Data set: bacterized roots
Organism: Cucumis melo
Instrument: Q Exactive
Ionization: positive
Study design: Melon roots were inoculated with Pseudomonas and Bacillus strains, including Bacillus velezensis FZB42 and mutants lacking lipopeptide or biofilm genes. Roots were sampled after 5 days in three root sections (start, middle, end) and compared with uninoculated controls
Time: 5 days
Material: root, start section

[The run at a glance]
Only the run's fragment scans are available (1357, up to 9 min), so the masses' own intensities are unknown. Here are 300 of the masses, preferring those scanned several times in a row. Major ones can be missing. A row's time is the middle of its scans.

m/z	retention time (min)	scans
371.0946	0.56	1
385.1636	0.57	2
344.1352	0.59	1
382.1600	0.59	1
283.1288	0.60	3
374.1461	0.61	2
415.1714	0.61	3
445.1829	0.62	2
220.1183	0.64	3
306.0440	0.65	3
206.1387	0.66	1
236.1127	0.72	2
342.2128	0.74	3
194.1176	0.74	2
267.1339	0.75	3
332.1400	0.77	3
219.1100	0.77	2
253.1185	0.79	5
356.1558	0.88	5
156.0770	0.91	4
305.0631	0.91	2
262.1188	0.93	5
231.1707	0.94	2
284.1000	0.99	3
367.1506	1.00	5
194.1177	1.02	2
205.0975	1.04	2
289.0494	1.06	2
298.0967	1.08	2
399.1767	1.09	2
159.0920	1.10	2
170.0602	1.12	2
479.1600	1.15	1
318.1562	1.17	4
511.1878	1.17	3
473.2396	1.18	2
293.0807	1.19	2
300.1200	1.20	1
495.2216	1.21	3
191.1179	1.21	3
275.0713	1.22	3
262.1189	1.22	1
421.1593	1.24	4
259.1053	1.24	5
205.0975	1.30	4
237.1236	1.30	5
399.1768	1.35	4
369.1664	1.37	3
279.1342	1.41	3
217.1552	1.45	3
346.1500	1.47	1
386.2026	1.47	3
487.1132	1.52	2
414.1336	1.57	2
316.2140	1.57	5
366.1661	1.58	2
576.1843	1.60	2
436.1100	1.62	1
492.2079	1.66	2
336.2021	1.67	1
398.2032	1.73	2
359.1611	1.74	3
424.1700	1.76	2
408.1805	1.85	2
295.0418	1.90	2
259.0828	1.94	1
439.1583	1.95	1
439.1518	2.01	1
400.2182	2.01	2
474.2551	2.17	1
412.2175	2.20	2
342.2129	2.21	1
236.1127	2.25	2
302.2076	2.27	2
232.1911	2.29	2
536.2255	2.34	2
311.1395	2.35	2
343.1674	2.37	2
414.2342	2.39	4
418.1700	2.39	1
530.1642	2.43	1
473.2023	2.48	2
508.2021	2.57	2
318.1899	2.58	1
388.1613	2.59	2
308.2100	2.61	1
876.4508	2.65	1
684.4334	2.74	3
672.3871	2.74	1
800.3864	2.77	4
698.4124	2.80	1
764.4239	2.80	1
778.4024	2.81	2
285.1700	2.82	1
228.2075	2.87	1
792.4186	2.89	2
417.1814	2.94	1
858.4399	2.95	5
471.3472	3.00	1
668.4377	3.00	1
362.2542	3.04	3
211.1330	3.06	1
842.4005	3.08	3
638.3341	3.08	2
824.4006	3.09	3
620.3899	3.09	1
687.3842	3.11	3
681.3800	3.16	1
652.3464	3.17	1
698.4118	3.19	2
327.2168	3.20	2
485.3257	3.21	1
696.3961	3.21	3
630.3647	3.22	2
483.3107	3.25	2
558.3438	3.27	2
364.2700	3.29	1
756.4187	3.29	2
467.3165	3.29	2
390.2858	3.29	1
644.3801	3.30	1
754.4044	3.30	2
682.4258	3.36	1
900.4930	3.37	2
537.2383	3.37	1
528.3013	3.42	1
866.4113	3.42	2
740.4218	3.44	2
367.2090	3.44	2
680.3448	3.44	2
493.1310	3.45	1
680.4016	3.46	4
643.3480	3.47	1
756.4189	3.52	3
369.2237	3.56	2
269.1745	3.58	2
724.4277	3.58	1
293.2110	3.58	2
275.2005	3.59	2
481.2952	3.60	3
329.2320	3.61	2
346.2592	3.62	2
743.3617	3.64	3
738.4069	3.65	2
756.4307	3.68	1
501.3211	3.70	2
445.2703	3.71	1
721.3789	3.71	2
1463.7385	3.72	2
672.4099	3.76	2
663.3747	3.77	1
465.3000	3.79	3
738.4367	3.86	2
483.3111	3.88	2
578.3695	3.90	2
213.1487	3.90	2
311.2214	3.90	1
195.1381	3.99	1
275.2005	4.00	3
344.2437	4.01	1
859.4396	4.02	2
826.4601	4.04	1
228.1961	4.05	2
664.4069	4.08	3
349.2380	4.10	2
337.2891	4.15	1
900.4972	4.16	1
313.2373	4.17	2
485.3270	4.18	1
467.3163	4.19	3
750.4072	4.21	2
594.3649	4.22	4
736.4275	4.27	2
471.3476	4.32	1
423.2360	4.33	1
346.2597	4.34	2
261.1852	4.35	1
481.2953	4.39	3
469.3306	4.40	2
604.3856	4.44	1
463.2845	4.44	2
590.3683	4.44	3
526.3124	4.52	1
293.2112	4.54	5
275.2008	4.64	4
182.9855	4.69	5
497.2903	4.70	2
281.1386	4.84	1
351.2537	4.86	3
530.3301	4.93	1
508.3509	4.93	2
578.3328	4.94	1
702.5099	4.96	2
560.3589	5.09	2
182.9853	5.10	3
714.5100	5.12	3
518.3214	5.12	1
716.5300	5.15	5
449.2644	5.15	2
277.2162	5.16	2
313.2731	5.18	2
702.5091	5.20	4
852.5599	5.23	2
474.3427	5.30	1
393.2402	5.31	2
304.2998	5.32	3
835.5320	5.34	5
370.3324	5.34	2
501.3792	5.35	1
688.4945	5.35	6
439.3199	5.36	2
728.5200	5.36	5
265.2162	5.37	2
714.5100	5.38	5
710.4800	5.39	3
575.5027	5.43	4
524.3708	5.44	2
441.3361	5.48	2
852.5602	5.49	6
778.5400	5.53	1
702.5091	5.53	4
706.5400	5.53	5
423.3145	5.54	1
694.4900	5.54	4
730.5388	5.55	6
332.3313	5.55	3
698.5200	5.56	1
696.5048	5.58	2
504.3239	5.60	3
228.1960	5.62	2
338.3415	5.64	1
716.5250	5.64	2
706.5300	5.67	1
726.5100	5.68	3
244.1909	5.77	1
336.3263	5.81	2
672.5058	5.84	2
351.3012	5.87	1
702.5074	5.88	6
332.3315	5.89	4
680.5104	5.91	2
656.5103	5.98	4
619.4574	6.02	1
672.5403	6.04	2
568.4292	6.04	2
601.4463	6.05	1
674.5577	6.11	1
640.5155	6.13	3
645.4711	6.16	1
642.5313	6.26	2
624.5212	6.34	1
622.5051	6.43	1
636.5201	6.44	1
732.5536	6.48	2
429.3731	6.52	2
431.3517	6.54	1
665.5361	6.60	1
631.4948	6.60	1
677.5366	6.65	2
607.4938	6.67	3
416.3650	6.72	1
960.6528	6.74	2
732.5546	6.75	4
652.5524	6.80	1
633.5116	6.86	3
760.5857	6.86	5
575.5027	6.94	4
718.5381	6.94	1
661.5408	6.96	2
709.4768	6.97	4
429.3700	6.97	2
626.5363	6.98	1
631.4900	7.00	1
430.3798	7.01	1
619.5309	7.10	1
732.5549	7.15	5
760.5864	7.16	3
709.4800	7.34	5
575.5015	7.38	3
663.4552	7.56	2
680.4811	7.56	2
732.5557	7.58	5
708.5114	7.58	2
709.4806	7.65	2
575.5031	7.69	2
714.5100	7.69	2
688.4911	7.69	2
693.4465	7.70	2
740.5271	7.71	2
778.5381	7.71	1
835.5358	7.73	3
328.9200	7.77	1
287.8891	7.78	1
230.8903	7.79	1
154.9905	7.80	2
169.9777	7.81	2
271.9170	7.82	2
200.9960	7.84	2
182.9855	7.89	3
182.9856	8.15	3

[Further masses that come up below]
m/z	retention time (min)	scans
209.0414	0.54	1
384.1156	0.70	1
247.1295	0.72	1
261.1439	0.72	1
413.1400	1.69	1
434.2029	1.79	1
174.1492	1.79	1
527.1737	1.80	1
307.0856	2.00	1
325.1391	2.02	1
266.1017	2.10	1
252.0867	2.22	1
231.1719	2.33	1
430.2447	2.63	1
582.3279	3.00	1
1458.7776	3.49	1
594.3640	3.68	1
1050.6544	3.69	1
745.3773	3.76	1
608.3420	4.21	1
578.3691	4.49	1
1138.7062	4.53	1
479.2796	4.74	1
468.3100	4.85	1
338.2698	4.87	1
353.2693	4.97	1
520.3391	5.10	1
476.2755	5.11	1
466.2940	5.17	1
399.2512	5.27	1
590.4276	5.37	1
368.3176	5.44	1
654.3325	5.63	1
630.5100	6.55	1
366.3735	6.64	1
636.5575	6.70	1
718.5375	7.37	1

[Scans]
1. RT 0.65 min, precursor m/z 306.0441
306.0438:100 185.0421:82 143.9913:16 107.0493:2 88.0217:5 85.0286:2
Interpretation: [M+Na]+ of C9H17NO5S2, probably CN(C)C(=S)SC1OC(CO)C(O)C(O)C1O. Estimated probability 0.75.
Peak assignments:
  m/z 306.0438 C9H17NNaO5S2+ (precursor)
  m/z 143.9913 C3H7NNaS2+
  m/z 88.0217 C3H6NS+
Structure candidates for C9H17NO5S2 [M+Na]+, most likely first:
  CN(C)C(=S)SC1OC(CO)C(O)C(O)C1O, p=75%
  none of these, p=25%

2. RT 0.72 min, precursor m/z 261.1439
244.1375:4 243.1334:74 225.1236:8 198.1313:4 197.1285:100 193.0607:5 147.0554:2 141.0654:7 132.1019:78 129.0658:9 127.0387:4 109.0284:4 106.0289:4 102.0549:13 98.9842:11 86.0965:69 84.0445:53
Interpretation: Tentatively Glu-Leu, CC(C)CC(NC(=O)C(N)CCC(=O)O)C(=O)O or a related isomer (C11H20N2O5, [M+H]+). Estimated probability 0.52. Likely class: Carboxylic acids and derivatives.
Peak assignments:
  m/z 243.1334 C11H19N2O4+ loss of H2O
  m/z 225.1236 C11H17N2O3+ loss of 2 H2O
  m/z 197.1285 C10H17N2O2+ loss of CH2O2 + H2O
  m/z 141.0654 C6H9N2O2+
  m/z 132.1019 C6H14NO2+
  m/z 129.0658 C5H9N2O2+
  m/z 102.0549 C4H8NO2+
  m/z 86.0965 C5H12N+
  m/z 84.0445 C4H6NO+
Structure candidates for C11H20N2O5 [M+H]+, most likely first:
  Glu-Leu, CC(C)CC(NC(=O)C(N)CCC(=O)O)C(=O)O, p=41%
  none of these, p=59%

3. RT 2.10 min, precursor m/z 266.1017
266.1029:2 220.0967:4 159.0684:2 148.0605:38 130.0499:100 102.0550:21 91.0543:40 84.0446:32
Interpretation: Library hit: N-Phenylacetylglutamic acid; C13H15NO5; [M+H]+; O=C(O)CCC(NC(=O)Cc1ccccc1)C(=O)O. Class: Organic acids and derivatives > Carboxylic acids and derivatives.
Peak assignments:
  m/z 266.1029 C13H16NO5+ (precursor)
  m/z 220.0967 C12H14NO3+ loss of CH2O2
  m/z 148.0605 C5H10NO4+ from *NC(CCC(=O)O)C(=O)O
  m/z 130.0499 C5H8NO3+
  m/z 102.0550 C4H8NO2+
  m/z 91.0543 C7H7+ benzyl/tropylium
  m/z 84.0446 C4H6NO+

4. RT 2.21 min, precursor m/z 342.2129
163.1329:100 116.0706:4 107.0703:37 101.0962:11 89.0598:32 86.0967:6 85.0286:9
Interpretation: Likely CCCCOCCOCCOC1OC(CO)C(O)C(O)C1O or a close isomer (C14H28O8, [M+NH4]+). Estimated probability 0.74.
Peak assignments:
  m/z 163.1329 C8H19O3+
  m/z 107.0703 C4H11O3+
  m/z 101.0962 C6H13O+
  m/z 89.0598 C4H9O2+
  m/z 85.0286 C4H5O2+

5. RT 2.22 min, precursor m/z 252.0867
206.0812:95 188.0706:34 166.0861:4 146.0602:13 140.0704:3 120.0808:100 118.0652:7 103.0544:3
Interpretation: [M+H]+ of C12H13NO5, probably n-carboxyacetyl-d-phenylalanine, O=C(O)CC(=O)NC(Cc1ccccc1)C(=O)O. Estimated probability 0.75. Likely class: Carboxylic acids and derivatives.
Peak assignments:
  m/z 206.0812 C11H12NO3+ loss of CH2O2
  m/z 188.0706 C11H10NO2+ loss of CH2O2 + H2O
  m/z 146.0602 C9H8NO+
  m/z 120.0808 C8H10N+ phenylalanine immonium
  m/z 118.0652 C8H8N+
Structure candidates for C12H13NO5 [M+H]+, most likely first:
  n-carboxyacetyl-d-phenylalanine, O=C(O)CC(=O)NC(Cc1ccccc1)C(=O)O, p=75%
  none of these, p=25%

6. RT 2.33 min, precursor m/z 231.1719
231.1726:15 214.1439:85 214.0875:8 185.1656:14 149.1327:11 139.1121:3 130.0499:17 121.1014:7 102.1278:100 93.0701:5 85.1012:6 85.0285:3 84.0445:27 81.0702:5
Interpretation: Tentatively 2-amino-5-(hexylamino)-5-oxopentanoic acid, CCCCCCNC(=O)CCC(N)C(=O)O (C11H22N2O3, [M+H]+). Estimated probability 0.55. Likely class: Carboxylic acids and derivatives.
Peak assignments:
  m/z 231.1726 C11H23N2O3+ (precursor)
  m/z 214.1439 C11H20NO3+ loss of NH3
  m/z 185.1656 C10H21N2O+ loss of CH2O2
  m/z 130.0499 C5H8NO3+
  m/z 102.1278 C6H16N+
  m/z 93.0701 C7H9+
  m/z 85.1012 C6H13+
  m/z 84.0445 C4H6NO+
  m/z 81.0702 C6H9+
Structure candidates for C11H22N2O3 [M+H]+, most likely first:
  2-amino-5-(hexylamino)-5-oxopentanoic acid, CCCCCCNC(=O)CCC(N)C(=O)O, p=55%
  none of these, p=45%

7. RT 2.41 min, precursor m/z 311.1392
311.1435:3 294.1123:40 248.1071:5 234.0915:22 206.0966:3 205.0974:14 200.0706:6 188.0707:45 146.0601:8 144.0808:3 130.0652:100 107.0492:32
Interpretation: Tentatively O=C(O)C(Cc1c[nH]c2ccccc12)NCc1ccc(O)cc1 or a related isomer (C18H18N2O3, [M+H]+). Estimated probability 0.52.
Peak assignments:
  m/z 294.1123 C18H16NO3+ loss of NH3
  m/z 248.1071 C17H14NO+ loss of CH5NO2
  m/z 234.0915 C16H12NO+ loss of C2H7NO2
  m/z 205.0974 C11H13N2O2+
  m/z 200.0706 C12H10NO2+
  m/z 188.0707 C11H10NO2+
  m/z 146.0601 C9H8NO+
  m/z 130.0652 C9H8N+
  m/z 107.0492 C7H7O+
Structure candidates for C18H18N2O3 [M+H]+, most likely first:
  O=C(O)C(Cc1c[nH]c2ccccc12)NCc1ccc(O)cc1, p=31%
  none of these, p=69%

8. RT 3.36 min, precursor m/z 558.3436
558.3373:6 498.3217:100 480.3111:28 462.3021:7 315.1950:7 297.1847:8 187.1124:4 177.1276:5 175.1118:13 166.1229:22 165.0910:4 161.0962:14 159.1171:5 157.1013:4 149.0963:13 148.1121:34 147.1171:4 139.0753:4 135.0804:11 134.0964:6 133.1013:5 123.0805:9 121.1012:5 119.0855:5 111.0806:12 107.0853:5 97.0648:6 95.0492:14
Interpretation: [M+H]+ of C32H47NO7, probably CC(=O)OC(C)(C)C=CC(=O)C(C)(O)C1C(O)CC2(C)C3CC=C4C(CC(N)C(=O)C4(C)C)C3(C)C(=O)CC12C. Estimated probability 0.71.
Peak assignments:
  m/z 558.3373 C32H48NO7+ (precursor)
  m/z 498.3217 C30H44NO5+ loss of C2H4O2
  m/z 480.3111 C30H42NO4+ loss of C2H6O3
  m/z 462.3021 C30H40NO3+
  m/z 315.1950 C20H27O3+
  m/z 297.1847 C20H25O2+
  m/z 187.1124 C13H15O+
  m/z 177.1276 C12H17O+
  m/z 175.1118 C12H15O+
  m/z 166.1229 C10H16NO+
  m/z 165.0910 C10H13O2+
  m/z 161.0962 C11H13O+
  m/z 159.1171 C12H15+
  m/z 157.1013 C12H13+
  m/z 149.0963 C10H13O+
  m/z 148.1121 C10H14N+
  m/z 147.1171 C11H15+
  m/z 139.0753 C8H11O2+
  m/z 135.0804 C9H11O+
  m/z 134.0964 C9H12N+
  m/z 133.1013 C10H13+
  m/z 123.0805 C8H11O+
  m/z 119.0855 C9H11+
  m/z 111.0806 C7H11O+
  m/z 107.0853 C8H11+
  m/z 97.0648 C6H9O+
  m/z 95.0492 C6H7O+
Structure candidates for C32H47NO7 [M+H]+, most likely first:
  CC(=O)OC(C)(C)C=CC(=O)C(C)(O)C1C(O)CC2(C)C3CC=C4C(CC(N)C(=O)C4(C)C)C3(C)C(=O)CC12C, p=71%
  none of these, p=29%

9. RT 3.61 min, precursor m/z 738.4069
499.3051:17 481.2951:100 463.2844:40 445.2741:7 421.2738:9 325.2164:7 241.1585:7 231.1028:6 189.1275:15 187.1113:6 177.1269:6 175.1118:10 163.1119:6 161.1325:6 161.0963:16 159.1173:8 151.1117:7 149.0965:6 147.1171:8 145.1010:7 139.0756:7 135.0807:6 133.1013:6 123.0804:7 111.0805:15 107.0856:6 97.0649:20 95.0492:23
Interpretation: Level 2: Cucurbitacin B 2-O-beta-D-glucoside | C38H56O13 | [M+NH4]+ | CC(=O)OC(C)(C)C=CC(=O)C(C)(O)C1C(O)CC2(C)C3CC=C4C(CC(OC5OC(CO)C(O)C(O)C5O)C(=O)C4(C)C)C3(C)C(=O)CC12C Stereochemistry is not determined. Belongs to Lipids and lipid-like molecules / Steroids and steroid derivatives.
Peak assignments:
  m/z 481.2951 C30H41O5+
  m/z 421.2738 C28H37O3+
  m/z 325.2164 C22H29O2+
  m/z 241.1585 C17H21O+
  m/z 231.1028 C14H15O3+
  m/z 189.1275 C13H17O+
  m/z 187.1113 C13H15O+
  m/z 177.1269 C12H17O+
  m/z 175.1118 C12H15O+
  m/z 163.1119 C11H15O+
  m/z 161.1325 C12H17+
  m/z 161.0963 C11H13O+
  m/z 159.1173 C12H15+
  m/z 151.1117 C10H15O+
  m/z 149.0965 C10H13O+
  m/z 147.1171 C11H15+
  m/z 145.1010 C11H13+
  m/z 139.0756 C8H11O2+
  m/z 135.0807 C9H11O+
  m/z 133.1013 C10H13+
  m/z 123.0804 C8H11O+
  m/z 111.0805 C7H11O+
  m/z 107.0856 C8H11+
  m/z 97.0649 C6H9O+
  m/z 95.0492 C6H7O+

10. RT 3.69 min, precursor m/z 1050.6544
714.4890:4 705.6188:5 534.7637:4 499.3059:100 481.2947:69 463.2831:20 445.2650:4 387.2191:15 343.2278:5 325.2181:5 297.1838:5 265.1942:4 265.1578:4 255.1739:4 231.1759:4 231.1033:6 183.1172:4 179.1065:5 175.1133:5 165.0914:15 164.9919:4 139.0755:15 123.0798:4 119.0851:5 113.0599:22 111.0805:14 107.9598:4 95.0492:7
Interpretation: Tentatively Cucurbitacin D, CC(C)(O)C=CC(=O)C(C)(O)C1C(O)CC2(C)C3CC=C4C(CC(O)C(=O)C4(C)C)C3(C)C(=O)CC12C or a related isomer (C30H44O7, [2M+NH4]+). Another ion of the same compound would help confirm this. Estimated probability 0.61.
Peak assignments:
  m/z 705.6188 C48H81O3+
  m/z 499.3059 C30H43O6+
  m/z 481.2947 C30H41O5+
  m/z 463.2831 C30H39O4+
  m/z 445.2650 C19H41O11+
  m/z 387.2191 C26H29NO2+•
  m/z 343.2278 C22H31O3+
  m/z 325.2181 C22H29O2+
  m/z 297.1838 C20H25O2+
  m/z 265.1942 C20H25+
  m/z 265.1578 C19H21O+
  m/z 255.1739 C18H23O+
  m/z 183.1172 C14H15+
  m/z 179.1065 C11H15O2+
  m/z 165.0914 C10H13O2+
  m/z 139.0755 C8H11O2+
  m/z 119.0851 C9H11+
  m/z 113.0599 C6H9O2+
  m/z 111.0805 C7H11O+
  m/z 95.0492 C6H7O+

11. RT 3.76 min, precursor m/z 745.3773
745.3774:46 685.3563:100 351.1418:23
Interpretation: Likely Arvenin II, CC(=O)OC(C)(C)CCC(=O)C(C)(O)C1C(O)CC2(C)C3CC=C4C(CC(OC5OC(CO)C(O)C(O)C5O)C(=O)C4(C)C)C3(C)C(=O)CC12C or a close isomer (C38H58O13, [M+Na]+). Estimated probability 0.79. Likely class: Steroids and steroid derivatives.
Peak assignments:
  m/z 745.3774 C38H58NaO13+ (precursor)
  m/z 685.3563 C36H54NaO11+ loss of C2H4O2
  m/z 351.1418 C16H24NaO7+
Structure candidates for C38H58O13 [M+Na]+, most likely first:
  Arvenin II, CC(=O)OC(C)(C)CCC(=O)C(C)(O)C1C(O)CC2(C)C3CC=C4C(CC(OC5OC(CO)C(O)C(O)C5O)C(=O)C4(C)C)C3(C)C(=O)CC12C, p=45%
  none of these, p=55%

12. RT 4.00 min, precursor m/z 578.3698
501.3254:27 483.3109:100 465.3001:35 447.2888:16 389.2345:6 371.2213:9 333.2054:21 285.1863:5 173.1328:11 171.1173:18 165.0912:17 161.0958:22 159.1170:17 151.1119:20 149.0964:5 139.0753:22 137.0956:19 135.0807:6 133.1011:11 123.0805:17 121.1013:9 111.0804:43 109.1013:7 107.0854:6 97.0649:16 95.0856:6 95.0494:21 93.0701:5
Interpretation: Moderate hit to Cucurbitacin q1, CC(=O)OC(C)(C)C=CC(=O)C(C)(O)C1C(O)CC2(C)C3CC=C4C(CC(O)C(O)C4(C)C)C3(C)C(=O)CC12C; C32H48O8 as [M+NH4]+. The formula is firmer than the structure.
Peak assignments:
  m/z 483.3109 C30H43O5+
  m/z 465.3001 C30H41O4+
  m/z 447.2888 C30H39O3+
  m/z 333.2054 C20H29O4+
  m/z 173.1328 C13H17+
  m/z 171.1173 C13H15+
  m/z 161.0958 C11H13O+
  m/z 159.1170 C12H15+
  m/z 151.1119 C10H15O+
  m/z 149.0964 C10H13O+
  m/z 139.0753 C8H11O2+
  m/z 137.0956 C9H13O+
  m/z 135.0807 C9H11O+
  m/z 133.1011 C10H13+
  m/z 123.0805 C8H11O+
  m/z 111.0804 C7H11O+
  m/z 109.1013 C8H13+
  m/z 107.0854 C8H11+
  m/z 97.0649 C6H9O+
  m/z 95.0856 C7H11+
  m/z 95.0494 C6H7O+
  m/z 93.0701 C7H9+

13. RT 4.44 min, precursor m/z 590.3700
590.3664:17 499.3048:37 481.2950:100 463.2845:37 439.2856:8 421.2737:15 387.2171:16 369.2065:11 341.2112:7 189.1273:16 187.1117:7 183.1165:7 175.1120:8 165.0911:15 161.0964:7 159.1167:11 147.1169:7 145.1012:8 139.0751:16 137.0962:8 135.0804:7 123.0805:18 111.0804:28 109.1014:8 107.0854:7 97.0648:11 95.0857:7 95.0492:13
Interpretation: Tentatively CCC(=O)OC(C)(C)C=CC(=O)C(C)(O)C1C(O)CC2(C)C3CC=C4C(CC(O)C(=O)C4(C)C)C3(C)C(=O)CC12C (C33H48O8, [M+NH4]+). Estimated probability 0.62. Likely class: Steroids and steroid derivatives.
Peak assignments:
  m/z 590.3664 C33H52NO8+ (precursor)
  m/z 499.3048 C30H43O6+ loss of C3H9NO2
  m/z 481.2950 C30H41O5+
  m/z 463.2845 C30H39O4+
  m/z 439.2856 C28H39O4+
  m/z 387.2171 C23H31O5+
  m/z 369.2065 C23H29O4+
  m/z 341.2112 C22H29O3+
  m/z 189.1273 C13H17O+
  m/z 187.1117 C13H15O+
  m/z 183.1165 C14H15+
  m/z 175.1120 C12H15O+
  m/z 165.0911 C10H13O2+
  m/z 161.0964 C11H13O+
  m/z 159.1167 C12H15+
  m/z 147.1169 C11H15+
  m/z 145.1012 C11H13+
  m/z 139.0751 C8H11O2+
  m/z 137.0962 C9H13O+
  m/z 135.0804 C9H11O+
  m/z 123.0805 C8H11O+
  m/z 111.0804 C7H11O+
  m/z 109.1014 C8H13+
  m/z 107.0854 C8H11+
  m/z 97.0648 C6H9O+
  m/z 95.0857 C7H11+
  m/z 95.0492 C6H7O+
Structure candidates for C33H48O8 [M+NH4]+, most likely first:
  CCC(=O)OC(C)(C)C=CC(=O)C(C)(O)C1C(O)CC2(C)C3CC=C4C(CC(O)C(=O)C4(C)C)C3(C)C(=O)CC12C, p=62%
  none of these, p=38%

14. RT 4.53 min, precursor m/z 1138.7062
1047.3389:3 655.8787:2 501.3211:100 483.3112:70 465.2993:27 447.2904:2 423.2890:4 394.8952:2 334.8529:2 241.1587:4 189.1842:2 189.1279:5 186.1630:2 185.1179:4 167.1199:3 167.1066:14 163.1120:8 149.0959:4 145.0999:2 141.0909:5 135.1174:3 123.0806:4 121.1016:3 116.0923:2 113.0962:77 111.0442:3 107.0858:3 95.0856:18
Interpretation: [2M+NH4]+ of C32H48O8, probably Dihydrocucurbitacin b, CC(=O)OC(C)(C)CCC(=O)C(C)(O)C1C(O)CC2(C)C3CC=C4C(CC(O)C(=O)C4(C)C)C3(C)C(=O)CC12C. Another ion of the same compound would help confirm this. Estimated probability 0.70.
Peak assignments:
  m/z 501.3211 C30H45O6+
  m/z 483.3112 C30H43O5+
  m/z 465.2993 C30H41O4+
  m/z 423.2890 C28H39O3+
  m/z 189.1279 C13H17O+
  m/z 185.1179 C10H17O3+
  m/z 167.1066 C10H15O2+
  m/z 163.1120 C11H15O+
  m/z 149.0959 C10H13O+
  m/z 141.0909 C8H13O2+
  m/z 123.0806 C8H11O+
  m/z 113.0962 C7H13O+
  m/z 95.0856 C7H11+

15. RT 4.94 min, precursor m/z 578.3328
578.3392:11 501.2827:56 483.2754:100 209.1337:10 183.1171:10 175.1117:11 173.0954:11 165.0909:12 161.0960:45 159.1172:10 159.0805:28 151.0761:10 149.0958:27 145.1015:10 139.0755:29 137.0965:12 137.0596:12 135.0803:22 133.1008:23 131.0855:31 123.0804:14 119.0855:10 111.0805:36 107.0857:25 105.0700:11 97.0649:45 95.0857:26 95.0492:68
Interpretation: Tentatively CC(=O)OC(C)(C)C=CC(=O)C(C)(O)C1C(O)CC2(C)C3CC=C4C(CC(=O)OOC4(C)C)C3(C)C(=O)CC12C (C31H44O9, [M+NH4]+). Estimated probability 0.67. Likely class: Steroids and steroid derivatives.
Peak assignments:
  m/z 578.3392 C31H48NO9+ (precursor)
  m/z 501.2827 C29H41O7+ loss of C2H7NO2
  m/z 483.2754 C29H39O6+
  m/z 209.1337 C16H17+
  m/z 183.1171 C14H15+
  m/z 175.1117 C12H15O+
  m/z 173.0954 C12H13O+
  m/z 165.0909 C10H13O2+
  m/z 161.0960 C11H13O+
  m/z 159.1172 C12H15+
  m/z 159.0805 C11H11O+
  m/z 151.0761 C9H11O2+
  m/z 149.0958 C10H13O+
  m/z 145.1015 C11H13+
  m/z 139.0755 C8H11O2+
  m/z 137.0965 C9H13O+
  m/z 137.0596 C8H9O2+
  m/z 135.0803 C9H11O+
  m/z 133.1008 C10H13+
  m/z 131.0855 C10H11+
  m/z 123.0804 C8H11O+
  m/z 119.0855 C9H11+
  m/z 111.0805 C7H11O+
  m/z 107.0857 C8H11+
  m/z 105.0700 C8H9+
  m/z 97.0649 C6H9O+
  m/z 95.0857 C7H11+
  m/z 95.0492 C6H7O+
Structure candidates for C31H44O9 [M+NH4]+, most likely first:
  CC(=O)OC(C)(C)C=CC(=O)C(C)(O)C1C(O)CC2(C)C3CC=C4C(CC(=O)OOC4(C)C)C3(C)C(=O)CC12C, p=67%
  none of these, p=33%

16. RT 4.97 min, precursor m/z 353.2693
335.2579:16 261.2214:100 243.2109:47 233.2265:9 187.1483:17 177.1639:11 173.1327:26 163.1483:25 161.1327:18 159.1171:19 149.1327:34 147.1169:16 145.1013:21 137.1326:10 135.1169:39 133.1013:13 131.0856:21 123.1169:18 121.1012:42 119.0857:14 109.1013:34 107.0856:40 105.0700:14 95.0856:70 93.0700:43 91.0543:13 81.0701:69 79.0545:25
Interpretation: A weak lead: MG 18:3, C21H36O4, [M+H]+. Estimated probability 0.57.
Peak assignments:
  m/z 335.2579 C21H35O3+ loss of H2O
  m/z 261.2214 C18H29O+ loss of C3H8O3
  m/z 243.2109 C18H27+
  m/z 233.2265 C17H29+
  m/z 187.1483 C14H19+
  m/z 177.1639 C13H21+
  m/z 173.1327 C13H17+
  m/z 163.1483 C12H19+
  m/z 161.1327 C12H17+
  m/z 159.1171 C12H15+
  m/z 149.1327 C11H17+
  m/z 147.1169 C11H15+
  m/z 145.1013 C11H13+
  m/z 137.1326 C10H17+
  m/z 135.1169 C10H15+
  m/z 133.1013 C10H13+
  m/z 131.0856 C10H11+
  m/z 123.1169 C9H15+
  m/z 119.0857 C9H11+
  m/z 109.1013 C8H13+
  m/z 107.0856 C8H11+
  m/z 105.0700 C8H9+
  m/z 95.0856 C7H11+
  m/z 93.0700 C7H9+
  m/z 91.0543 C7H7+
  m/z 81.0701 C6H9+
  m/z 79.0545 C6H7+

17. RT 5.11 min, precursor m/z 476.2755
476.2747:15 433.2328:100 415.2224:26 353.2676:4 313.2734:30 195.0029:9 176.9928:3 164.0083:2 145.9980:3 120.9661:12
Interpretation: C21H44NO7P, seen as [M+Na]+: LPE 16:0. Belongs to lysophosphatidylethanolamine.
Peak assignments:
  m/z 476.2747 C21H44NNaO7P+ (precursor)
  m/z 433.2328 C19H39NaO7P+ loss of C2H5N
  m/z 415.2224 C19H37NaO6P+ loss of C2H7NO
  m/z 353.2676 C19H38NaO4+
  m/z 313.2734 C19H37O3+
  m/z 195.0029 C3H9NaO6P+
  m/z 176.9928 C3H7NaO5P+
  m/z 164.0083 C2H8NNaO4P+
  m/z 145.9980 C2H6NNaO3P+

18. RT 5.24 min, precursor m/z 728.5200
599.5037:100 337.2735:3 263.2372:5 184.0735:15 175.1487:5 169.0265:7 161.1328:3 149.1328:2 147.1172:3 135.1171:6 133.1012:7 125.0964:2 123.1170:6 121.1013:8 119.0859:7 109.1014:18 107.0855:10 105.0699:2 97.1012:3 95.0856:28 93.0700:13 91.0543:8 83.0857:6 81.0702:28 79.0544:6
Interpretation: Likely CCCCCC=CCC=CCCCCCCCC(=O)OCC(COP(=O)(O)OC)OC(=O)CCCCCCCC=CCC=CCCCCC or a close isomer (C40H71O8P, [M+NH4]+). Estimated probability 0.74. Likely class: Glycerophospholipids.
Peak assignments:
  m/z 599.5037 C39H67O4+
  m/z 263.2372 C18H31O+
  m/z 184.0735 C5H15NO4P+
  m/z 175.1487 C13H19+
  m/z 169.0265 C4H10O5P+
  m/z 135.1171 C10H15+
  m/z 133.1012 C10H13+
  m/z 123.1170 C9H15+
  m/z 119.0859 C9H11+
  m/z 109.1014 C8H13+
  m/z 107.0855 C8H11+
  m/z 95.0856 C7H11+
  m/z 93.0700 C7H9+
  m/z 91.0543 C7H7+
  m/z 83.0857 C6H11+
  m/z 81.0702 C6H9+
  m/z 79.0544 C6H7+

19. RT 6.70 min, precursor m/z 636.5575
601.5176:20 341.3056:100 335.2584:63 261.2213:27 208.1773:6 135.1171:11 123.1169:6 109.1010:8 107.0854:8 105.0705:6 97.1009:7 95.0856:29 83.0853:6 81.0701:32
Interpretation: The fragments point to diacylglycerol: DG 18:0_18:3, C39H70O5, [M+NH4]+.
Peak assignments:
  m/z 601.5176 C39H69O4+ loss of H2O + NH3
  m/z 341.3056 C21H41O3+
  m/z 335.2584 C21H35O3+
  m/z 261.2213 C18H29O+
  m/z 135.1171 C10H15+
  m/z 123.1169 C9H15+
  m/z 109.1010 C8H13+
  m/z 107.0854 C8H11+
  m/z 105.0705 C8H9+
  m/z 97.1009 C7H13+
  m/z 95.0856 C7H11+
  m/z 83.0853 C6H11+
  m/z 81.0701 C6H9+

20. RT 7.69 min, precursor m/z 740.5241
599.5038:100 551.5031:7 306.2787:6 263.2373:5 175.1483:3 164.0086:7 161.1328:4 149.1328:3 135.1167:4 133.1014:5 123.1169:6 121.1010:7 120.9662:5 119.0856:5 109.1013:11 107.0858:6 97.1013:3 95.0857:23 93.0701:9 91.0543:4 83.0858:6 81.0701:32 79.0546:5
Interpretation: Lipid: PE 36:4 (C41H74NO8P, [M+H]+).
Peak assignments:
  m/z 599.5038 C39H67O4+
  m/z 551.5031 C35H67O4+
  m/z 306.2787 C20H36NO+
  m/z 263.2373 C18H31O+
  m/z 161.1328 C12H17+
  m/z 133.1014 C10H13+
  m/z 123.1169 C9H15+
  m/z 119.0856 C9H11+
  m/z 109.1013 C8H13+
  m/z 107.0858 C8H11+
  m/z 95.0857 C7H11+
  m/z 93.0701 C7H9+
  m/z 91.0543 C7H7+
  m/z 83.0858 C6H11+
  m/z 81.0701 C6H9+
  m/z 79.0546 C6H7+

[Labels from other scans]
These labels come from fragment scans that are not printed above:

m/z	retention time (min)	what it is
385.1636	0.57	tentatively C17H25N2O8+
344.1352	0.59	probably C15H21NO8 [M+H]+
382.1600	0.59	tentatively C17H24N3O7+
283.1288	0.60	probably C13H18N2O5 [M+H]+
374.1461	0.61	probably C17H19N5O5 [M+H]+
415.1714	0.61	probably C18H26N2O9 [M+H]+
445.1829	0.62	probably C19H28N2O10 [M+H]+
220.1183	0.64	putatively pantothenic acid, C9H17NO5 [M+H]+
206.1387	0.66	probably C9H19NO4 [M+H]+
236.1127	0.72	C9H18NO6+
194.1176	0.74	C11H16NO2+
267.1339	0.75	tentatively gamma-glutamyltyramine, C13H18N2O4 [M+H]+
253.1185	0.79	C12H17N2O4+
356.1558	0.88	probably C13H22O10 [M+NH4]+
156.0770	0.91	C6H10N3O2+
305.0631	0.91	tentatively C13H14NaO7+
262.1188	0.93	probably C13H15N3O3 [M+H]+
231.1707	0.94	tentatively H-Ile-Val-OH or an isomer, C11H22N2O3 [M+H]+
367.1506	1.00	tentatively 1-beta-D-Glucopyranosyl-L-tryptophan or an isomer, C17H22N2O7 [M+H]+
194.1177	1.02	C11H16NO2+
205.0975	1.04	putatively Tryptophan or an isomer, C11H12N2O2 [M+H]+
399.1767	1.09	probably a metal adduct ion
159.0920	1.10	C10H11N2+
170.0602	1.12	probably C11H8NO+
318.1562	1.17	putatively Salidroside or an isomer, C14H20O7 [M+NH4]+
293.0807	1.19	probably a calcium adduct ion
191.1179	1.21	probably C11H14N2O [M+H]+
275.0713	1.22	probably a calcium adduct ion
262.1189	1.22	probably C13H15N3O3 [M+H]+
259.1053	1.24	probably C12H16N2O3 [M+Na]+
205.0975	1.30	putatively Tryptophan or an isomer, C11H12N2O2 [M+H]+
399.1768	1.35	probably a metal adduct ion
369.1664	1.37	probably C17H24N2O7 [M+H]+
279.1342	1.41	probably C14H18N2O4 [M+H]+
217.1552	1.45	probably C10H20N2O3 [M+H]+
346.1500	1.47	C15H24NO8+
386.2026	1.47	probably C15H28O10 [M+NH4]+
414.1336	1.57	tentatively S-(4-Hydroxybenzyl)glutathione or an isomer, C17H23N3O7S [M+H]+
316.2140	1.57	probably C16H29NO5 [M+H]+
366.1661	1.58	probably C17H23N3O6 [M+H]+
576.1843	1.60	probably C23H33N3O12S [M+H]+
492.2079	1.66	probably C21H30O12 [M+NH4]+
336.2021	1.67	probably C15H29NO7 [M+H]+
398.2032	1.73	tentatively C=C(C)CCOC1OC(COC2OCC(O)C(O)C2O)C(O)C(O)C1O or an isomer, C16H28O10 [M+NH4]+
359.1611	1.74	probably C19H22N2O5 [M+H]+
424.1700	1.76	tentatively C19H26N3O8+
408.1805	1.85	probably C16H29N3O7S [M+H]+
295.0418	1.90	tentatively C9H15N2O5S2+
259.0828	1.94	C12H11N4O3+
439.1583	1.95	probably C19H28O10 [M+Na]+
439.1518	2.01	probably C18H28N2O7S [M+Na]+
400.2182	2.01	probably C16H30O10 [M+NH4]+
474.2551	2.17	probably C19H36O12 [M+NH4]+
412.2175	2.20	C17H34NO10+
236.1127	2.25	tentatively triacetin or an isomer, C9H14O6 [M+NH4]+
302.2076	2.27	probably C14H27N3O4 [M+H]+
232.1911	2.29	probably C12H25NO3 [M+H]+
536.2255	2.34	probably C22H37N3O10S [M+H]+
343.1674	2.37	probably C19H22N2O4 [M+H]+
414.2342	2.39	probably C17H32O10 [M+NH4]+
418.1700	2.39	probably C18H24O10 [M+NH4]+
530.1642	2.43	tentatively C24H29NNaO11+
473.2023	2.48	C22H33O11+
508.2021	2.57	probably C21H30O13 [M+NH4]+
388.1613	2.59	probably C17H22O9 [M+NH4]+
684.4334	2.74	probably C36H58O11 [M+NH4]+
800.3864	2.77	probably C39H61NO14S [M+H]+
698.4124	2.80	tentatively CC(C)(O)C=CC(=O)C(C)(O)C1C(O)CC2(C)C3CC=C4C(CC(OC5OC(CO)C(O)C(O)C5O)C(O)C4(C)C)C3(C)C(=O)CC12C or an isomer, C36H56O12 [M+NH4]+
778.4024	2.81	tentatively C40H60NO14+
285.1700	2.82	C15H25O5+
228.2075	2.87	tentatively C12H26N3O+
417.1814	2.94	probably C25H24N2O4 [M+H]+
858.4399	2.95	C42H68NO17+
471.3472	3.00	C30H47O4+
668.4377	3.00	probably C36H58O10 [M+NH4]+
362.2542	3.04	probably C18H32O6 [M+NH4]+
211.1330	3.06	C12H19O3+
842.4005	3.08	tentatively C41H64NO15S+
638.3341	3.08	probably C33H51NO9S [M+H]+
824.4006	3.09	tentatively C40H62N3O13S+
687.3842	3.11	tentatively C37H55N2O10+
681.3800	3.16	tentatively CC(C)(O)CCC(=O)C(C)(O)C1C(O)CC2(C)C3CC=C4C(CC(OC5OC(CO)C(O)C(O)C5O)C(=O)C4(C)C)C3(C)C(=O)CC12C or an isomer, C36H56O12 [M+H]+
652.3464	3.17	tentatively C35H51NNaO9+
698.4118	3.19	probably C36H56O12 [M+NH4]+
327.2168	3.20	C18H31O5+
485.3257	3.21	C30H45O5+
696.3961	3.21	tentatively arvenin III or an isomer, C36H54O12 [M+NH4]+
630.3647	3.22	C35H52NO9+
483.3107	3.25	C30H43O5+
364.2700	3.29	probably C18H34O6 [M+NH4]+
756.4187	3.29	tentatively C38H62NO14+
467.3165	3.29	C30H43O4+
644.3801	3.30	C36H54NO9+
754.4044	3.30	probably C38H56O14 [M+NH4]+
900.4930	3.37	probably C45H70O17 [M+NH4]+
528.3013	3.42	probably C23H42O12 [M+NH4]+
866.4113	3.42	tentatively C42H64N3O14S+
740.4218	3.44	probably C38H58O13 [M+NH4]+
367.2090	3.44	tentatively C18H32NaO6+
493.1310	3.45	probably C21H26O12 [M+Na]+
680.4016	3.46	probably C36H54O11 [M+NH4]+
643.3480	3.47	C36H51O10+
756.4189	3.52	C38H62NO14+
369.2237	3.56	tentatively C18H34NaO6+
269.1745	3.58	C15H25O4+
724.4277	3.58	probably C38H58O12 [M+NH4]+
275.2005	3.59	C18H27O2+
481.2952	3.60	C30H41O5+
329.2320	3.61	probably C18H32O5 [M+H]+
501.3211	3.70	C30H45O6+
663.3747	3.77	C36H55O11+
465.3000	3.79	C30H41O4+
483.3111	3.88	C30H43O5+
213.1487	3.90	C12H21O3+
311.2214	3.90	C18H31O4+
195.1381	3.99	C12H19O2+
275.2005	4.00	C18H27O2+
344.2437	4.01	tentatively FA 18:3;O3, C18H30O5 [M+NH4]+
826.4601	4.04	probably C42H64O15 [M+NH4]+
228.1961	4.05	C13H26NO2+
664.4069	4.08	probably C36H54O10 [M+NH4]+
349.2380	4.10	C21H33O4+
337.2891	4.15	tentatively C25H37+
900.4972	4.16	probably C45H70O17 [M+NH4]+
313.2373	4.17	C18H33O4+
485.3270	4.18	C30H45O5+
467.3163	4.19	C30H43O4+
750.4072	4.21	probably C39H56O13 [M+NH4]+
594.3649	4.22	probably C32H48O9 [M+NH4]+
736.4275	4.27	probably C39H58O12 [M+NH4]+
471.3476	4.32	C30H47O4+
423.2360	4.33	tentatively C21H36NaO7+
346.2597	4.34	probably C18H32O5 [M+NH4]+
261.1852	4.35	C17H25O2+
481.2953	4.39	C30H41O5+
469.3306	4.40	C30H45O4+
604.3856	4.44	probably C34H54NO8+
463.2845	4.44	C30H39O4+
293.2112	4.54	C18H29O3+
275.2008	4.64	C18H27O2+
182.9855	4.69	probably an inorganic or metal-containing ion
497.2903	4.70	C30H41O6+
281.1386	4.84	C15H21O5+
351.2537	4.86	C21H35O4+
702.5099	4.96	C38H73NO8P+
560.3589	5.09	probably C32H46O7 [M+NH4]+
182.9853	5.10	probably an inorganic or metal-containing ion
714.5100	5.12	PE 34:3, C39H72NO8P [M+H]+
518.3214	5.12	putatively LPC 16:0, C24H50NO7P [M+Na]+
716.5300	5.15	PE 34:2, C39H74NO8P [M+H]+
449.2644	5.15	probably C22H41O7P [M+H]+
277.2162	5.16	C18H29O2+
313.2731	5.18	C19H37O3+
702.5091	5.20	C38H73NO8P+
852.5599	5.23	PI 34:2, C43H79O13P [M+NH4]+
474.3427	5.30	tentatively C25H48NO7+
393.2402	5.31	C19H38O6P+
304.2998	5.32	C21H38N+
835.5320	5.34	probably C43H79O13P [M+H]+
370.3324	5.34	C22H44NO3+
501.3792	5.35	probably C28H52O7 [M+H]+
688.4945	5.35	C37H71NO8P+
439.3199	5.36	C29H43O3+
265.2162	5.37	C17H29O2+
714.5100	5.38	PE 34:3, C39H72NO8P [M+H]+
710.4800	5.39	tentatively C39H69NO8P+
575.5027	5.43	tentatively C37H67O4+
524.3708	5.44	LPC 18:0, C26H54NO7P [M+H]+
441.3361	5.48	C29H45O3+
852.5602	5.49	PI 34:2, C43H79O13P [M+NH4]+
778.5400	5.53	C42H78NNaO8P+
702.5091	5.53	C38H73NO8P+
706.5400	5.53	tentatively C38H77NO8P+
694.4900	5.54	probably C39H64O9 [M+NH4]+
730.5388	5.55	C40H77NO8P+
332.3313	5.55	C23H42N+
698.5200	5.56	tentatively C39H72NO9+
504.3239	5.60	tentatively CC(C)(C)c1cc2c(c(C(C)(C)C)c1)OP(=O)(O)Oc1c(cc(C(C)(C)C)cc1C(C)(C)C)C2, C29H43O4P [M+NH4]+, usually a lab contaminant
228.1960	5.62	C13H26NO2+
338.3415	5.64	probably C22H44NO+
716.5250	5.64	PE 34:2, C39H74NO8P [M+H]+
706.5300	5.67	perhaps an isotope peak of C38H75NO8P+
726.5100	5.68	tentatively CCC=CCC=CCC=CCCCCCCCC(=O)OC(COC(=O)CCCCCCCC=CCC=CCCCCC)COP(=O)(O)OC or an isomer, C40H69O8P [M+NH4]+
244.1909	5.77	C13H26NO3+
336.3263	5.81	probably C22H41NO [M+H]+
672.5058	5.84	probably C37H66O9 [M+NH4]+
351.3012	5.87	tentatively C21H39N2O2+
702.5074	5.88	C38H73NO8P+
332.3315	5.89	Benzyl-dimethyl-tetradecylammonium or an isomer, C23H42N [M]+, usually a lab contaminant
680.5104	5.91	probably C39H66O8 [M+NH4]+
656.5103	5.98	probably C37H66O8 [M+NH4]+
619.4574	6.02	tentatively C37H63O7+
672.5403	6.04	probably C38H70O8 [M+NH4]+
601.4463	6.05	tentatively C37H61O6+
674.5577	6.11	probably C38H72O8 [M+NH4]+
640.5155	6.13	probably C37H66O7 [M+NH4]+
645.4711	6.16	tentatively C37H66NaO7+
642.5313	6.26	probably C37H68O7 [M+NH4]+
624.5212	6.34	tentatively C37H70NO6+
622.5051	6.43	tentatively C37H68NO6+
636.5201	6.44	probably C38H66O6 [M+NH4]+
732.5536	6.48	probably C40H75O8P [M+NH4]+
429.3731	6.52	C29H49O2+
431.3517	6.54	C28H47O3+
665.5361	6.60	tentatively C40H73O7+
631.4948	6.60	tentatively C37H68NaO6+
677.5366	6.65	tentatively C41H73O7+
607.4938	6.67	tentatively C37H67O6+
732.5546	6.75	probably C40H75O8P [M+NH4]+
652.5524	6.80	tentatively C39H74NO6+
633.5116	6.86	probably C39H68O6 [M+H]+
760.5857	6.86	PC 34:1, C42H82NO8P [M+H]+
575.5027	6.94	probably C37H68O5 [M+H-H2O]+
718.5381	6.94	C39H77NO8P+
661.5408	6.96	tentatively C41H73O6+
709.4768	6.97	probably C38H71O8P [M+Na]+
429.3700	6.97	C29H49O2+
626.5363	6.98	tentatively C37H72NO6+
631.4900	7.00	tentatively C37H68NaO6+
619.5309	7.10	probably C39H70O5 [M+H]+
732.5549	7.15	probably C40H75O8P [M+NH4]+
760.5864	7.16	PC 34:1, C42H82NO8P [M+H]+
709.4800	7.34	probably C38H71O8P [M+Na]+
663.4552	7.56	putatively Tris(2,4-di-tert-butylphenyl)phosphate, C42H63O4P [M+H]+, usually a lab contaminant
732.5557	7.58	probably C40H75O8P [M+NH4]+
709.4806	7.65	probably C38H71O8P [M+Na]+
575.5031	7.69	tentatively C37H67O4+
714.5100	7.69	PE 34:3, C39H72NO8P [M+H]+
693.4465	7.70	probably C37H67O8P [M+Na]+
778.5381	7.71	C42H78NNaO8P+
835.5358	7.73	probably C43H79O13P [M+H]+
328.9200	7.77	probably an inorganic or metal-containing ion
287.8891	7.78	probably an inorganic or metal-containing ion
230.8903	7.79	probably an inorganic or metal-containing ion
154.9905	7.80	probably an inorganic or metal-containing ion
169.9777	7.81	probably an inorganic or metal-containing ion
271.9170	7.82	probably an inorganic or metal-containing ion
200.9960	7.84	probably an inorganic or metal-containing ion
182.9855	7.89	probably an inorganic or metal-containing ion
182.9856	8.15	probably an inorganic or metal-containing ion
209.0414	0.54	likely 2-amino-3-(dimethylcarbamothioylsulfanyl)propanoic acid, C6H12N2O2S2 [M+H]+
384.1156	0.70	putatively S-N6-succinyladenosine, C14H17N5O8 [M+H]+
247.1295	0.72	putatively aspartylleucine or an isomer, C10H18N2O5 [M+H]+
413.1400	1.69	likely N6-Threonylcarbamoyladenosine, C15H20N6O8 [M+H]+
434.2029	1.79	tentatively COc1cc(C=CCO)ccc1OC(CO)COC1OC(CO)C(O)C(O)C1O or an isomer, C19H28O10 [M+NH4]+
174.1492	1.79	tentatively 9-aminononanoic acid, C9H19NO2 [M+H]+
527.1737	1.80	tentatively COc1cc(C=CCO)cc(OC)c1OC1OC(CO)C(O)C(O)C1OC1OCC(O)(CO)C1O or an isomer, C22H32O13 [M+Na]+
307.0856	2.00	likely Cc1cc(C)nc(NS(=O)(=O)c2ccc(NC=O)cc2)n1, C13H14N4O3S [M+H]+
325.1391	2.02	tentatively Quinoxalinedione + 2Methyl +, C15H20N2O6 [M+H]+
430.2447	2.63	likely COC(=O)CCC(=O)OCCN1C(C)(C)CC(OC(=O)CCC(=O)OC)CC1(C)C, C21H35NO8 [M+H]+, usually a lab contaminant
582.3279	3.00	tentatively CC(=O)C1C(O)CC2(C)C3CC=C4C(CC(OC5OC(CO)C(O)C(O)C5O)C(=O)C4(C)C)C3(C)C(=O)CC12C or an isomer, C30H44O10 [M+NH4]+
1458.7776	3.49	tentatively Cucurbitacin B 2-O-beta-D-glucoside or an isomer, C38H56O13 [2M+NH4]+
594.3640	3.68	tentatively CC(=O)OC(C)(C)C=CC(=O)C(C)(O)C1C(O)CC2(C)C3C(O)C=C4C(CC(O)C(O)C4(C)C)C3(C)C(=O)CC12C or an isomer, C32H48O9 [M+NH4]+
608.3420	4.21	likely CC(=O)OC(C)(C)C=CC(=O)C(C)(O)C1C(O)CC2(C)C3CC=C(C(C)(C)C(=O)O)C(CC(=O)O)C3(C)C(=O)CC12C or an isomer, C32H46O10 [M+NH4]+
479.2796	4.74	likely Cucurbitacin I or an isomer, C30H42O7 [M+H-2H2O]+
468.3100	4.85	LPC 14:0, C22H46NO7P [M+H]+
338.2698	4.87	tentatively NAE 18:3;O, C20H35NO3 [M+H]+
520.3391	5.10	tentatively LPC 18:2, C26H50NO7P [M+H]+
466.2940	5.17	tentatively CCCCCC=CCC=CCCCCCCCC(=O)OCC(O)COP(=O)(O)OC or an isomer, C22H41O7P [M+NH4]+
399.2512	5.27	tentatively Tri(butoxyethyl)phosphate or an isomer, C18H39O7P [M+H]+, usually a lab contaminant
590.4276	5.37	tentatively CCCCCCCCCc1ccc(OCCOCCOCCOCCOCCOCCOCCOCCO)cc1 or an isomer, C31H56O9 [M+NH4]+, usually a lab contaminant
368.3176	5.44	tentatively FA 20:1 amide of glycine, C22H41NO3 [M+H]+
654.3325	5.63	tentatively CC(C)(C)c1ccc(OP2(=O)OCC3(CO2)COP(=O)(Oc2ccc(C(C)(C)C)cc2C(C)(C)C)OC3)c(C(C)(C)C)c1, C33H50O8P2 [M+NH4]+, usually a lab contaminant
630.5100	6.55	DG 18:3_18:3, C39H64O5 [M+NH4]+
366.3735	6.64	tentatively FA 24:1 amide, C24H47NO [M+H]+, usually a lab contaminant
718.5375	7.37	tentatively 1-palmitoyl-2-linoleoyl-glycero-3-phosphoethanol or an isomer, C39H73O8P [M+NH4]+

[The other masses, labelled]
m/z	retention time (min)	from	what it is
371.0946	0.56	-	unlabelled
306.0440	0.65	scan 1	likely CN(C)C(=S)SC1OC(CO)C(O)C(O)C1O, C9H17NO5S2 [M+Na]+
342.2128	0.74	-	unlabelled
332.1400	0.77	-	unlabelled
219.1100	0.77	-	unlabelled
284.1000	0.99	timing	probably [M+Na]+ of the molecule that gives 262.1188 (C13H15N3O3)
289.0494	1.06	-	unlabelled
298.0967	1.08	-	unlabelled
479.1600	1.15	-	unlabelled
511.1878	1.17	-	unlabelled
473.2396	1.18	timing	probably [2M+H]+ of the molecule that gives 259.1053 (C12H16N2O3)
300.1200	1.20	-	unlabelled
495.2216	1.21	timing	probably [2M+Na]+ of the molecule that gives 259.1053 (C12H16N2O3)
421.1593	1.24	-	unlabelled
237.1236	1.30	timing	probably [M+H]+ of the molecule that gives 259.1053 (C12H16N2O3)
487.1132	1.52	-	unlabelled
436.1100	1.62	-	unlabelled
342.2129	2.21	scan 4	likely CCCCOCCOCCOC1OC(CO)C(O)C(O)C1O or an isomer, C14H28O8 [M+NH4]+, usually a lab contaminant
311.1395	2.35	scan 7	tentatively O=C(O)C(Cc1c[nH]c2ccccc12)NCc1ccc(O)cc1 or an isomer, C18H18N2O3 [M+H]+
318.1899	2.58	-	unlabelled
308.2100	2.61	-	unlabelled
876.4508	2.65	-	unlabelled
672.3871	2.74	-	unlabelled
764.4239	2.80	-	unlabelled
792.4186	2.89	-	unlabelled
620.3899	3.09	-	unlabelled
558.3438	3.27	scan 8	likely CC(=O)OC(C)(C)C=CC(=O)C(C)(O)C1C(O)CC2(C)C3CC=C4C(CC(N)C(=O)C4(C)C)C3(C)C(=O)CC12C, C32H47NO7 [M+H]+
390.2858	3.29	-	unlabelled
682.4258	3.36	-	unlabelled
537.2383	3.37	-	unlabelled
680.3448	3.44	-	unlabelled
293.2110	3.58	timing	probably [M+H-2H2O]+ of the molecule that gives 329.2320 (C18H32O5)
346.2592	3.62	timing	probably [M+NH4]+ of the molecule that gives 329.2320 (C18H32O5)
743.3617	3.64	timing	probably [M+Na]+ of the molecule that gives 738.4069 (putatively Cucurbitacin B 2-O-beta-D-glucoside or an isomer)
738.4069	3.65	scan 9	putatively Cucurbitacin B 2-O-beta-D-glucoside or an isomer, C38H56O13 [M+NH4]+
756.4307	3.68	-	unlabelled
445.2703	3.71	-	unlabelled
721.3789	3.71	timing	probably [M+H]+ of the molecule that gives 738.4069 (putatively Cucurbitacin B 2-O-beta-D-glucoside or an isomer)
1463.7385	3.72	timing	probably [2M+Na]+ of the molecule that gives 738.4069 (putatively Cucurbitacin B 2-O-beta-D-glucoside or an isomer)
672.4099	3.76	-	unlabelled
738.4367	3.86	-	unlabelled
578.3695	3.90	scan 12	tentatively Cucurbitacin q1 or an isomer, C32H48O8 [M+NH4]+
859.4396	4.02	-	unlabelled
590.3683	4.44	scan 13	tentatively CCC(=O)OC(C)(C)C=CC(=O)C(C)(O)C1C(O)CC2(C)C3CC=C4C(CC(O)C(=O)C4(C)C)C3(C)C(=O)CC12C, C33H48O8 [M+NH4]+
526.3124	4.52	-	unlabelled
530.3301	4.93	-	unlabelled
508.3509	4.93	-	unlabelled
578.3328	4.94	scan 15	tentatively CC(=O)OC(C)(C)C=CC(=O)C(C)(O)C1C(O)CC2(C)C3CC=C4C(CC(=O)OOC4(C)C)C3(C)C(=O)CC12C, C31H44O9 [M+NH4]+
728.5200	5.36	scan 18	likely CCCCCC=CCC=CCCCCCCCC(=O)OCC(COP(=O)(O)OC)OC(=O)CCCCCCCC=CCC=CCCCCC or an isomer, C40H71O8P [M+NH4]+
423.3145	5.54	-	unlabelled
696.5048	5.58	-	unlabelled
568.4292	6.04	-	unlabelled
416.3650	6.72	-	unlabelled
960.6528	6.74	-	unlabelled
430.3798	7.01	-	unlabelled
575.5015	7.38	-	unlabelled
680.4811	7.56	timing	probably [M+NH4]+ of the molecule that gives 663.4552 (putatively Tris(2,4-di-tert-butylphenyl)phosphate), usually a lab contaminant
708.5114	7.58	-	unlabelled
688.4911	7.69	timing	probably [M+NH4]+ of the molecule that gives 693.4465 (C37H67O8P)
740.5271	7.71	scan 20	PE 36:4, C41H74NO8P [M+H]+
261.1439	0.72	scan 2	tentatively Glu-Leu or an isomer, C11H20N2O5 [M+H]+
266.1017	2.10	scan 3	putatively N-Phenylacetylglutamic acid, C13H15NO5 [M+H]+
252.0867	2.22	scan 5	likely n-carboxyacetyl-d-phenylalanine, C12H13NO5 [M+H]+
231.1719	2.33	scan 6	tentatively 2-amino-5-(hexylamino)-5-oxopentanoic acid, C11H22N2O3 [M+H]+
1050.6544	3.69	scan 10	tentatively Cucurbitacin D or an isomer, C30H44O7 [2M+NH4]+
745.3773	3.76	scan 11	likely Arvenin II or an isomer, C38H58O13 [M+Na]+
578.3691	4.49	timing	probably [M+NH4]+ of the molecule that gives 1138.7062 (likely Dihydrocucurbitacin b)
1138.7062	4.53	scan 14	likely Dihydrocucurbitacin b, C32H48O8 [2M+NH4]+
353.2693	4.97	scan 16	tentatively MG 18:3, C21H36O4 [M+H]+
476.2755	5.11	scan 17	putatively LPE 16:0, C21H44NO7P [M+Na]+
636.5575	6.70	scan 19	DG 18:0_18:3, C39H70O5 [M+NH4]+

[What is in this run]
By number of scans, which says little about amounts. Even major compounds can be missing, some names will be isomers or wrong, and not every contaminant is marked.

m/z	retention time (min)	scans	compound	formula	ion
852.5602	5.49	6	PI 34:2	C43H79O13P	[M+NH4]+
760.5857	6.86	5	PC 34:1	C42H82NO8P	[M+H]+
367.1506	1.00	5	tentatively 1-beta-D-Glucopyranosyl-L-tryptophan or an isomer	C17H22N2O7	[M+H]+
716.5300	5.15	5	PE 34:2	C39H74NO8P	[M+H]+
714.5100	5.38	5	PE 34:3	C39H72NO8P	[M+H]+
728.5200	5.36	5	likely CCCCCC=CCC=CCCCCCCCC(=O)OCC(COP(=O)(O)OC)OC(=O)CCCCCCCC=CCC=CCCCCC or an isomer	C40H71O8P	[M+NH4]+
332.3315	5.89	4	Benzyl-dimethyl-tetradecylammonium or an isomer, usually a lab contaminant	C23H42N	[M]+
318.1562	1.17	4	putatively Salidroside or an isomer	C14H20O7	[M+NH4]+
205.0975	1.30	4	putatively Tryptophan or an isomer	C11H12N2O2	[M+H]+
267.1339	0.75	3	tentatively gamma-glutamyltyramine	C13H18N2O4	[M+H]+
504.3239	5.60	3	tentatively CC(C)(C)c1cc2c(c(C(C)(C)C)c1)OP(=O)(O)Oc1c(cc(C(C)(C)C)cc1C(C)(C)C)C2, usually a lab contaminant	C29H43O4P	[M+NH4]+
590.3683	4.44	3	tentatively CCC(=O)OC(C)(C)C=CC(=O)C(C)(O)C1C(O)CC2(C)C3CC=C4C(CC(O)C(=O)C4(C)C)C3(C)C(=O)CC12C	C33H48O8	[M+NH4]+
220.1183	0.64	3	putatively pantothenic acid	C9H17NO5	[M+H]+
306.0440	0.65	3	likely CN(C)C(=S)SC1OC(CO)C(O)C(O)C1O	C9H17NO5S2	[M+Na]+
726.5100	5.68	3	tentatively CCC=CCC=CCC=CCCCCCCCC(=O)OC(COC(=O)CCCCCCCC=CCC=CCCCCC)COP(=O)(O)OC or an isomer	C40H69O8P	[M+NH4]+
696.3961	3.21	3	tentatively arvenin III or an isomer	C36H54O12	[M+NH4]+
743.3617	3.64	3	putatively Cucurbitacin B 2-O-beta-D-glucoside or an isomer	C38H56O13	probably [M+Na]+
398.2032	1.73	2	tentatively C=C(C)CCOC1OC(COC2OCC(O)C(O)C2O)C(O)C(O)C1O or an isomer	C16H28O10	[M+NH4]+
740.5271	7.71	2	PE 36:4	C41H74NO8P	[M+H]+
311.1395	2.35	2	tentatively O=C(O)C(Cc1c[nH]c2ccccc12)NCc1ccc(O)cc1 or an isomer	C18H18N2O3	[M+H]+
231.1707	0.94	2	tentatively H-Ile-Val-OH or an isomer	C11H22N2O3	[M+H]+
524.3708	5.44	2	LPC 18:0	C26H54NO7P	[M+H]+
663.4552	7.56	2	putatively Tris(2,4-di-tert-butylphenyl)phosphate, usually a lab contaminant	C42H63O4P	[M+H]+
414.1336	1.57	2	tentatively S-(4-Hydroxybenzyl)glutathione or an isomer	C17H23N3O7S	[M+H]+
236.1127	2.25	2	tentatively triacetin or an isomer	C9H14O6	[M+NH4]+
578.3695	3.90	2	tentatively Cucurbitacin q1 or an isomer	C32H48O8	[M+NH4]+
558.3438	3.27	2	likely CC(=O)OC(C)(C)C=CC(=O)C(C)(O)C1C(O)CC2(C)C3CC=C4C(CC(N)C(=O)C4(C)C)C3(C)C(=O)CC12C	C32H47NO7	[M+H]+
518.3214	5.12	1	putatively LPC 16:0	C24H50NO7P	[M+Na]+
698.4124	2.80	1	tentatively CC(C)(O)C=CC(=O)C(C)(O)C1C(O)CC2(C)C3CC=C4C(CC(OC5OC(CO)C(O)C(O)C5O)C(O)C4(C)C)C3(C)C(=O)CC12C or an isomer	C36H56O12	[M+NH4]+
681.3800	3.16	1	tentatively CC(C)(O)CCC(=O)C(C)(O)C1C(O)CC2(C)C3CC=C4C(CC(OC5OC(CO)C(O)C(O)C5O)C(=O)C4(C)C)C3(C)C(=O)CC12C or an isomer	C36H56O12	[M+H]+
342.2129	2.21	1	likely CCCCOCCOCCOC1OC(CO)C(O)C(O)C1O or an isomer, usually a lab contaminant	C14H28O8	[M+NH4]+
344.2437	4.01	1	tentatively FA 18:3;O3	C18H30O5	[M+NH4]+
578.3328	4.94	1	tentatively CC(=O)OC(C)(C)C=CC(=O)C(C)(O)C1C(O)CC2(C)C3CC=C4C(CC(=O)OOC4(C)C)C3(C)C(=O)CC12C	C31H44O9	[M+NH4]+
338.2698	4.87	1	tentatively NAE 18:3;O	C20H35NO3	[M+H]+
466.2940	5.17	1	tentatively CCCCCC=CCC=CCCCCCCCC(=O)OCC(O)COP(=O)(O)OC or an isomer	C22H41O7P	[M+NH4]+
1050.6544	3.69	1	tentatively Cucurbitacin D or an isomer	C30H44O7	[2M+NH4]+
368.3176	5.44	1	tentatively FA 20:1 amide of glycine	C22H41NO3	[M+H]+
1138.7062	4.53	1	likely Dihydrocucurbitacin b	C32H48O8	[2M+NH4]+
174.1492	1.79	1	tentatively 9-aminononanoic acid	C9H19NO2	[M+H]+
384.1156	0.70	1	putatively S-N6-succinyladenosine	C14H17N5O8	[M+H]+
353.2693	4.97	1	tentatively MG 18:3	C21H36O4	[M+H]+
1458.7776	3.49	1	tentatively Cucurbitacin B 2-O-beta-D-glucoside or an isomer	C38H56O13	[2M+NH4]+
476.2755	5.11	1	putatively LPE 16:0	C21H44NO7P	[M+Na]+
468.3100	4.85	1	LPC 14:0	C22H46NO7P	[M+H]+
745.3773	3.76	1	likely Arvenin II or an isomer	C38H58O13	[M+Na]+
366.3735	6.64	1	tentatively FA 24:1 amide, usually a lab contaminant	C24H47NO	[M+H]+
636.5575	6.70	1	DG 18:0_18:3	C39H70O5	[M+NH4]+
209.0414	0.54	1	likely 2-amino-3-(dimethylcarbamothioylsulfanyl)propanoic acid	C6H12N2O2S2	[M+H]+
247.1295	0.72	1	putatively aspartylleucine or an isomer	C10H18N2O5	[M+H]+
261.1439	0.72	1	tentatively Glu-Leu or an isomer	C11H20N2O5	[M+H]+
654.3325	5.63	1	tentatively CC(C)(C)c1ccc(OP2(=O)OCC3(CO2)COP(=O)(Oc2ccc(C(C)(C)C)cc2C(C)(C)C)OC3)c(C(C)(C)C)c1, usually a lab contaminant	C33H50O8P2	[M+NH4]+
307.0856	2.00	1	likely Cc1cc(C)nc(NS(=O)(=O)c2ccc(NC=O)cc2)n1	C13H14N4O3S	[M+H]+
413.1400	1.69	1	likely N6-Threonylcarbamoyladenosine	C15H20N6O8	[M+H]+
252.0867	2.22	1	likely n-carboxyacetyl-d-phenylalanine	C12H13NO5	[M+H]+
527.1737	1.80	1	tentatively COc1cc(C=CCO)cc(OC)c1OC1OC(CO)C(O)C(O)C1OC1OCC(O)(CO)C1O or an isomer	C22H32O13	[M+Na]+
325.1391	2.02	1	tentatively Quinoxalinedione + 2Methyl +	C15H20N2O6	[M+H]+
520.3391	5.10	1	tentatively LPC 18:2	C26H50NO7P	[M+H]+
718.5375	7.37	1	tentatively 1-palmitoyl-2-linoleoyl-glycero-3-phosphoethanol or an isomer	C39H73O8P	[M+NH4]+
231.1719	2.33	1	tentatively 2-amino-5-(hexylamino)-5-oxopentanoic acid	C11H22N2O3	[M+H]+
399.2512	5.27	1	tentatively Tri(butoxyethyl)phosphate or an isomer, usually a lab contaminant	C18H39O7P	[M+H]+
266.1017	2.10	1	putatively N-Phenylacetylglutamic acid	C13H15NO5	[M+H]+
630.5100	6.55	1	DG 18:3_18:3	C39H64O5	[M+NH4]+
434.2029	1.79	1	tentatively COc1cc(C=CCO)ccc1OC(CO)COC1OC(CO)C(O)C(O)C1O or an isomer	C19H28O10	[M+NH4]+
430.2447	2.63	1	likely COC(=O)CCC(=O)OCCN1C(C)(C)CC(OC(=O)CCC(=O)OC)CC1(C)C, usually a lab contaminant	C21H35NO8	[M+H]+
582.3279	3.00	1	tentatively CC(=O)C1C(O)CC2(C)C3CC=C4C(CC(OC5OC(CO)C(O)C(O)C5O)C(=O)C4(C)C)C3(C)C(=O)CC12C or an isomer	C30H44O10	[M+NH4]+
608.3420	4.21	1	likely CC(=O)OC(C)(C)C=CC(=O)C(C)(O)C1C(O)CC2(C)C3CC=C(C(C)(C)C(=O)O)C(CC(=O)O)C3(C)C(=O)CC12C or an isomer	C32H46O10	[M+NH4]+
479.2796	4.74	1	likely Cucurbitacin I or an isomer	C30H42O7	[M+H-2H2O]+
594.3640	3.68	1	tentatively CC(=O)OC(C)(C)C=CC(=O)C(C)(O)C1C(O)CC2(C)C3C(O)C=C4C(CC(O)C(O)C4(C)C)C3(C)C(=O)CC12C or an isomer	C32H48O9	[M+NH4]+
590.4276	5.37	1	tentatively CCCCCCCCCc1ccc(OCCOCCOCCOCCOCCOCCOCCOCCO)cc1 or an isomer, usually a lab contaminant	C31H56O9	[M+NH4]+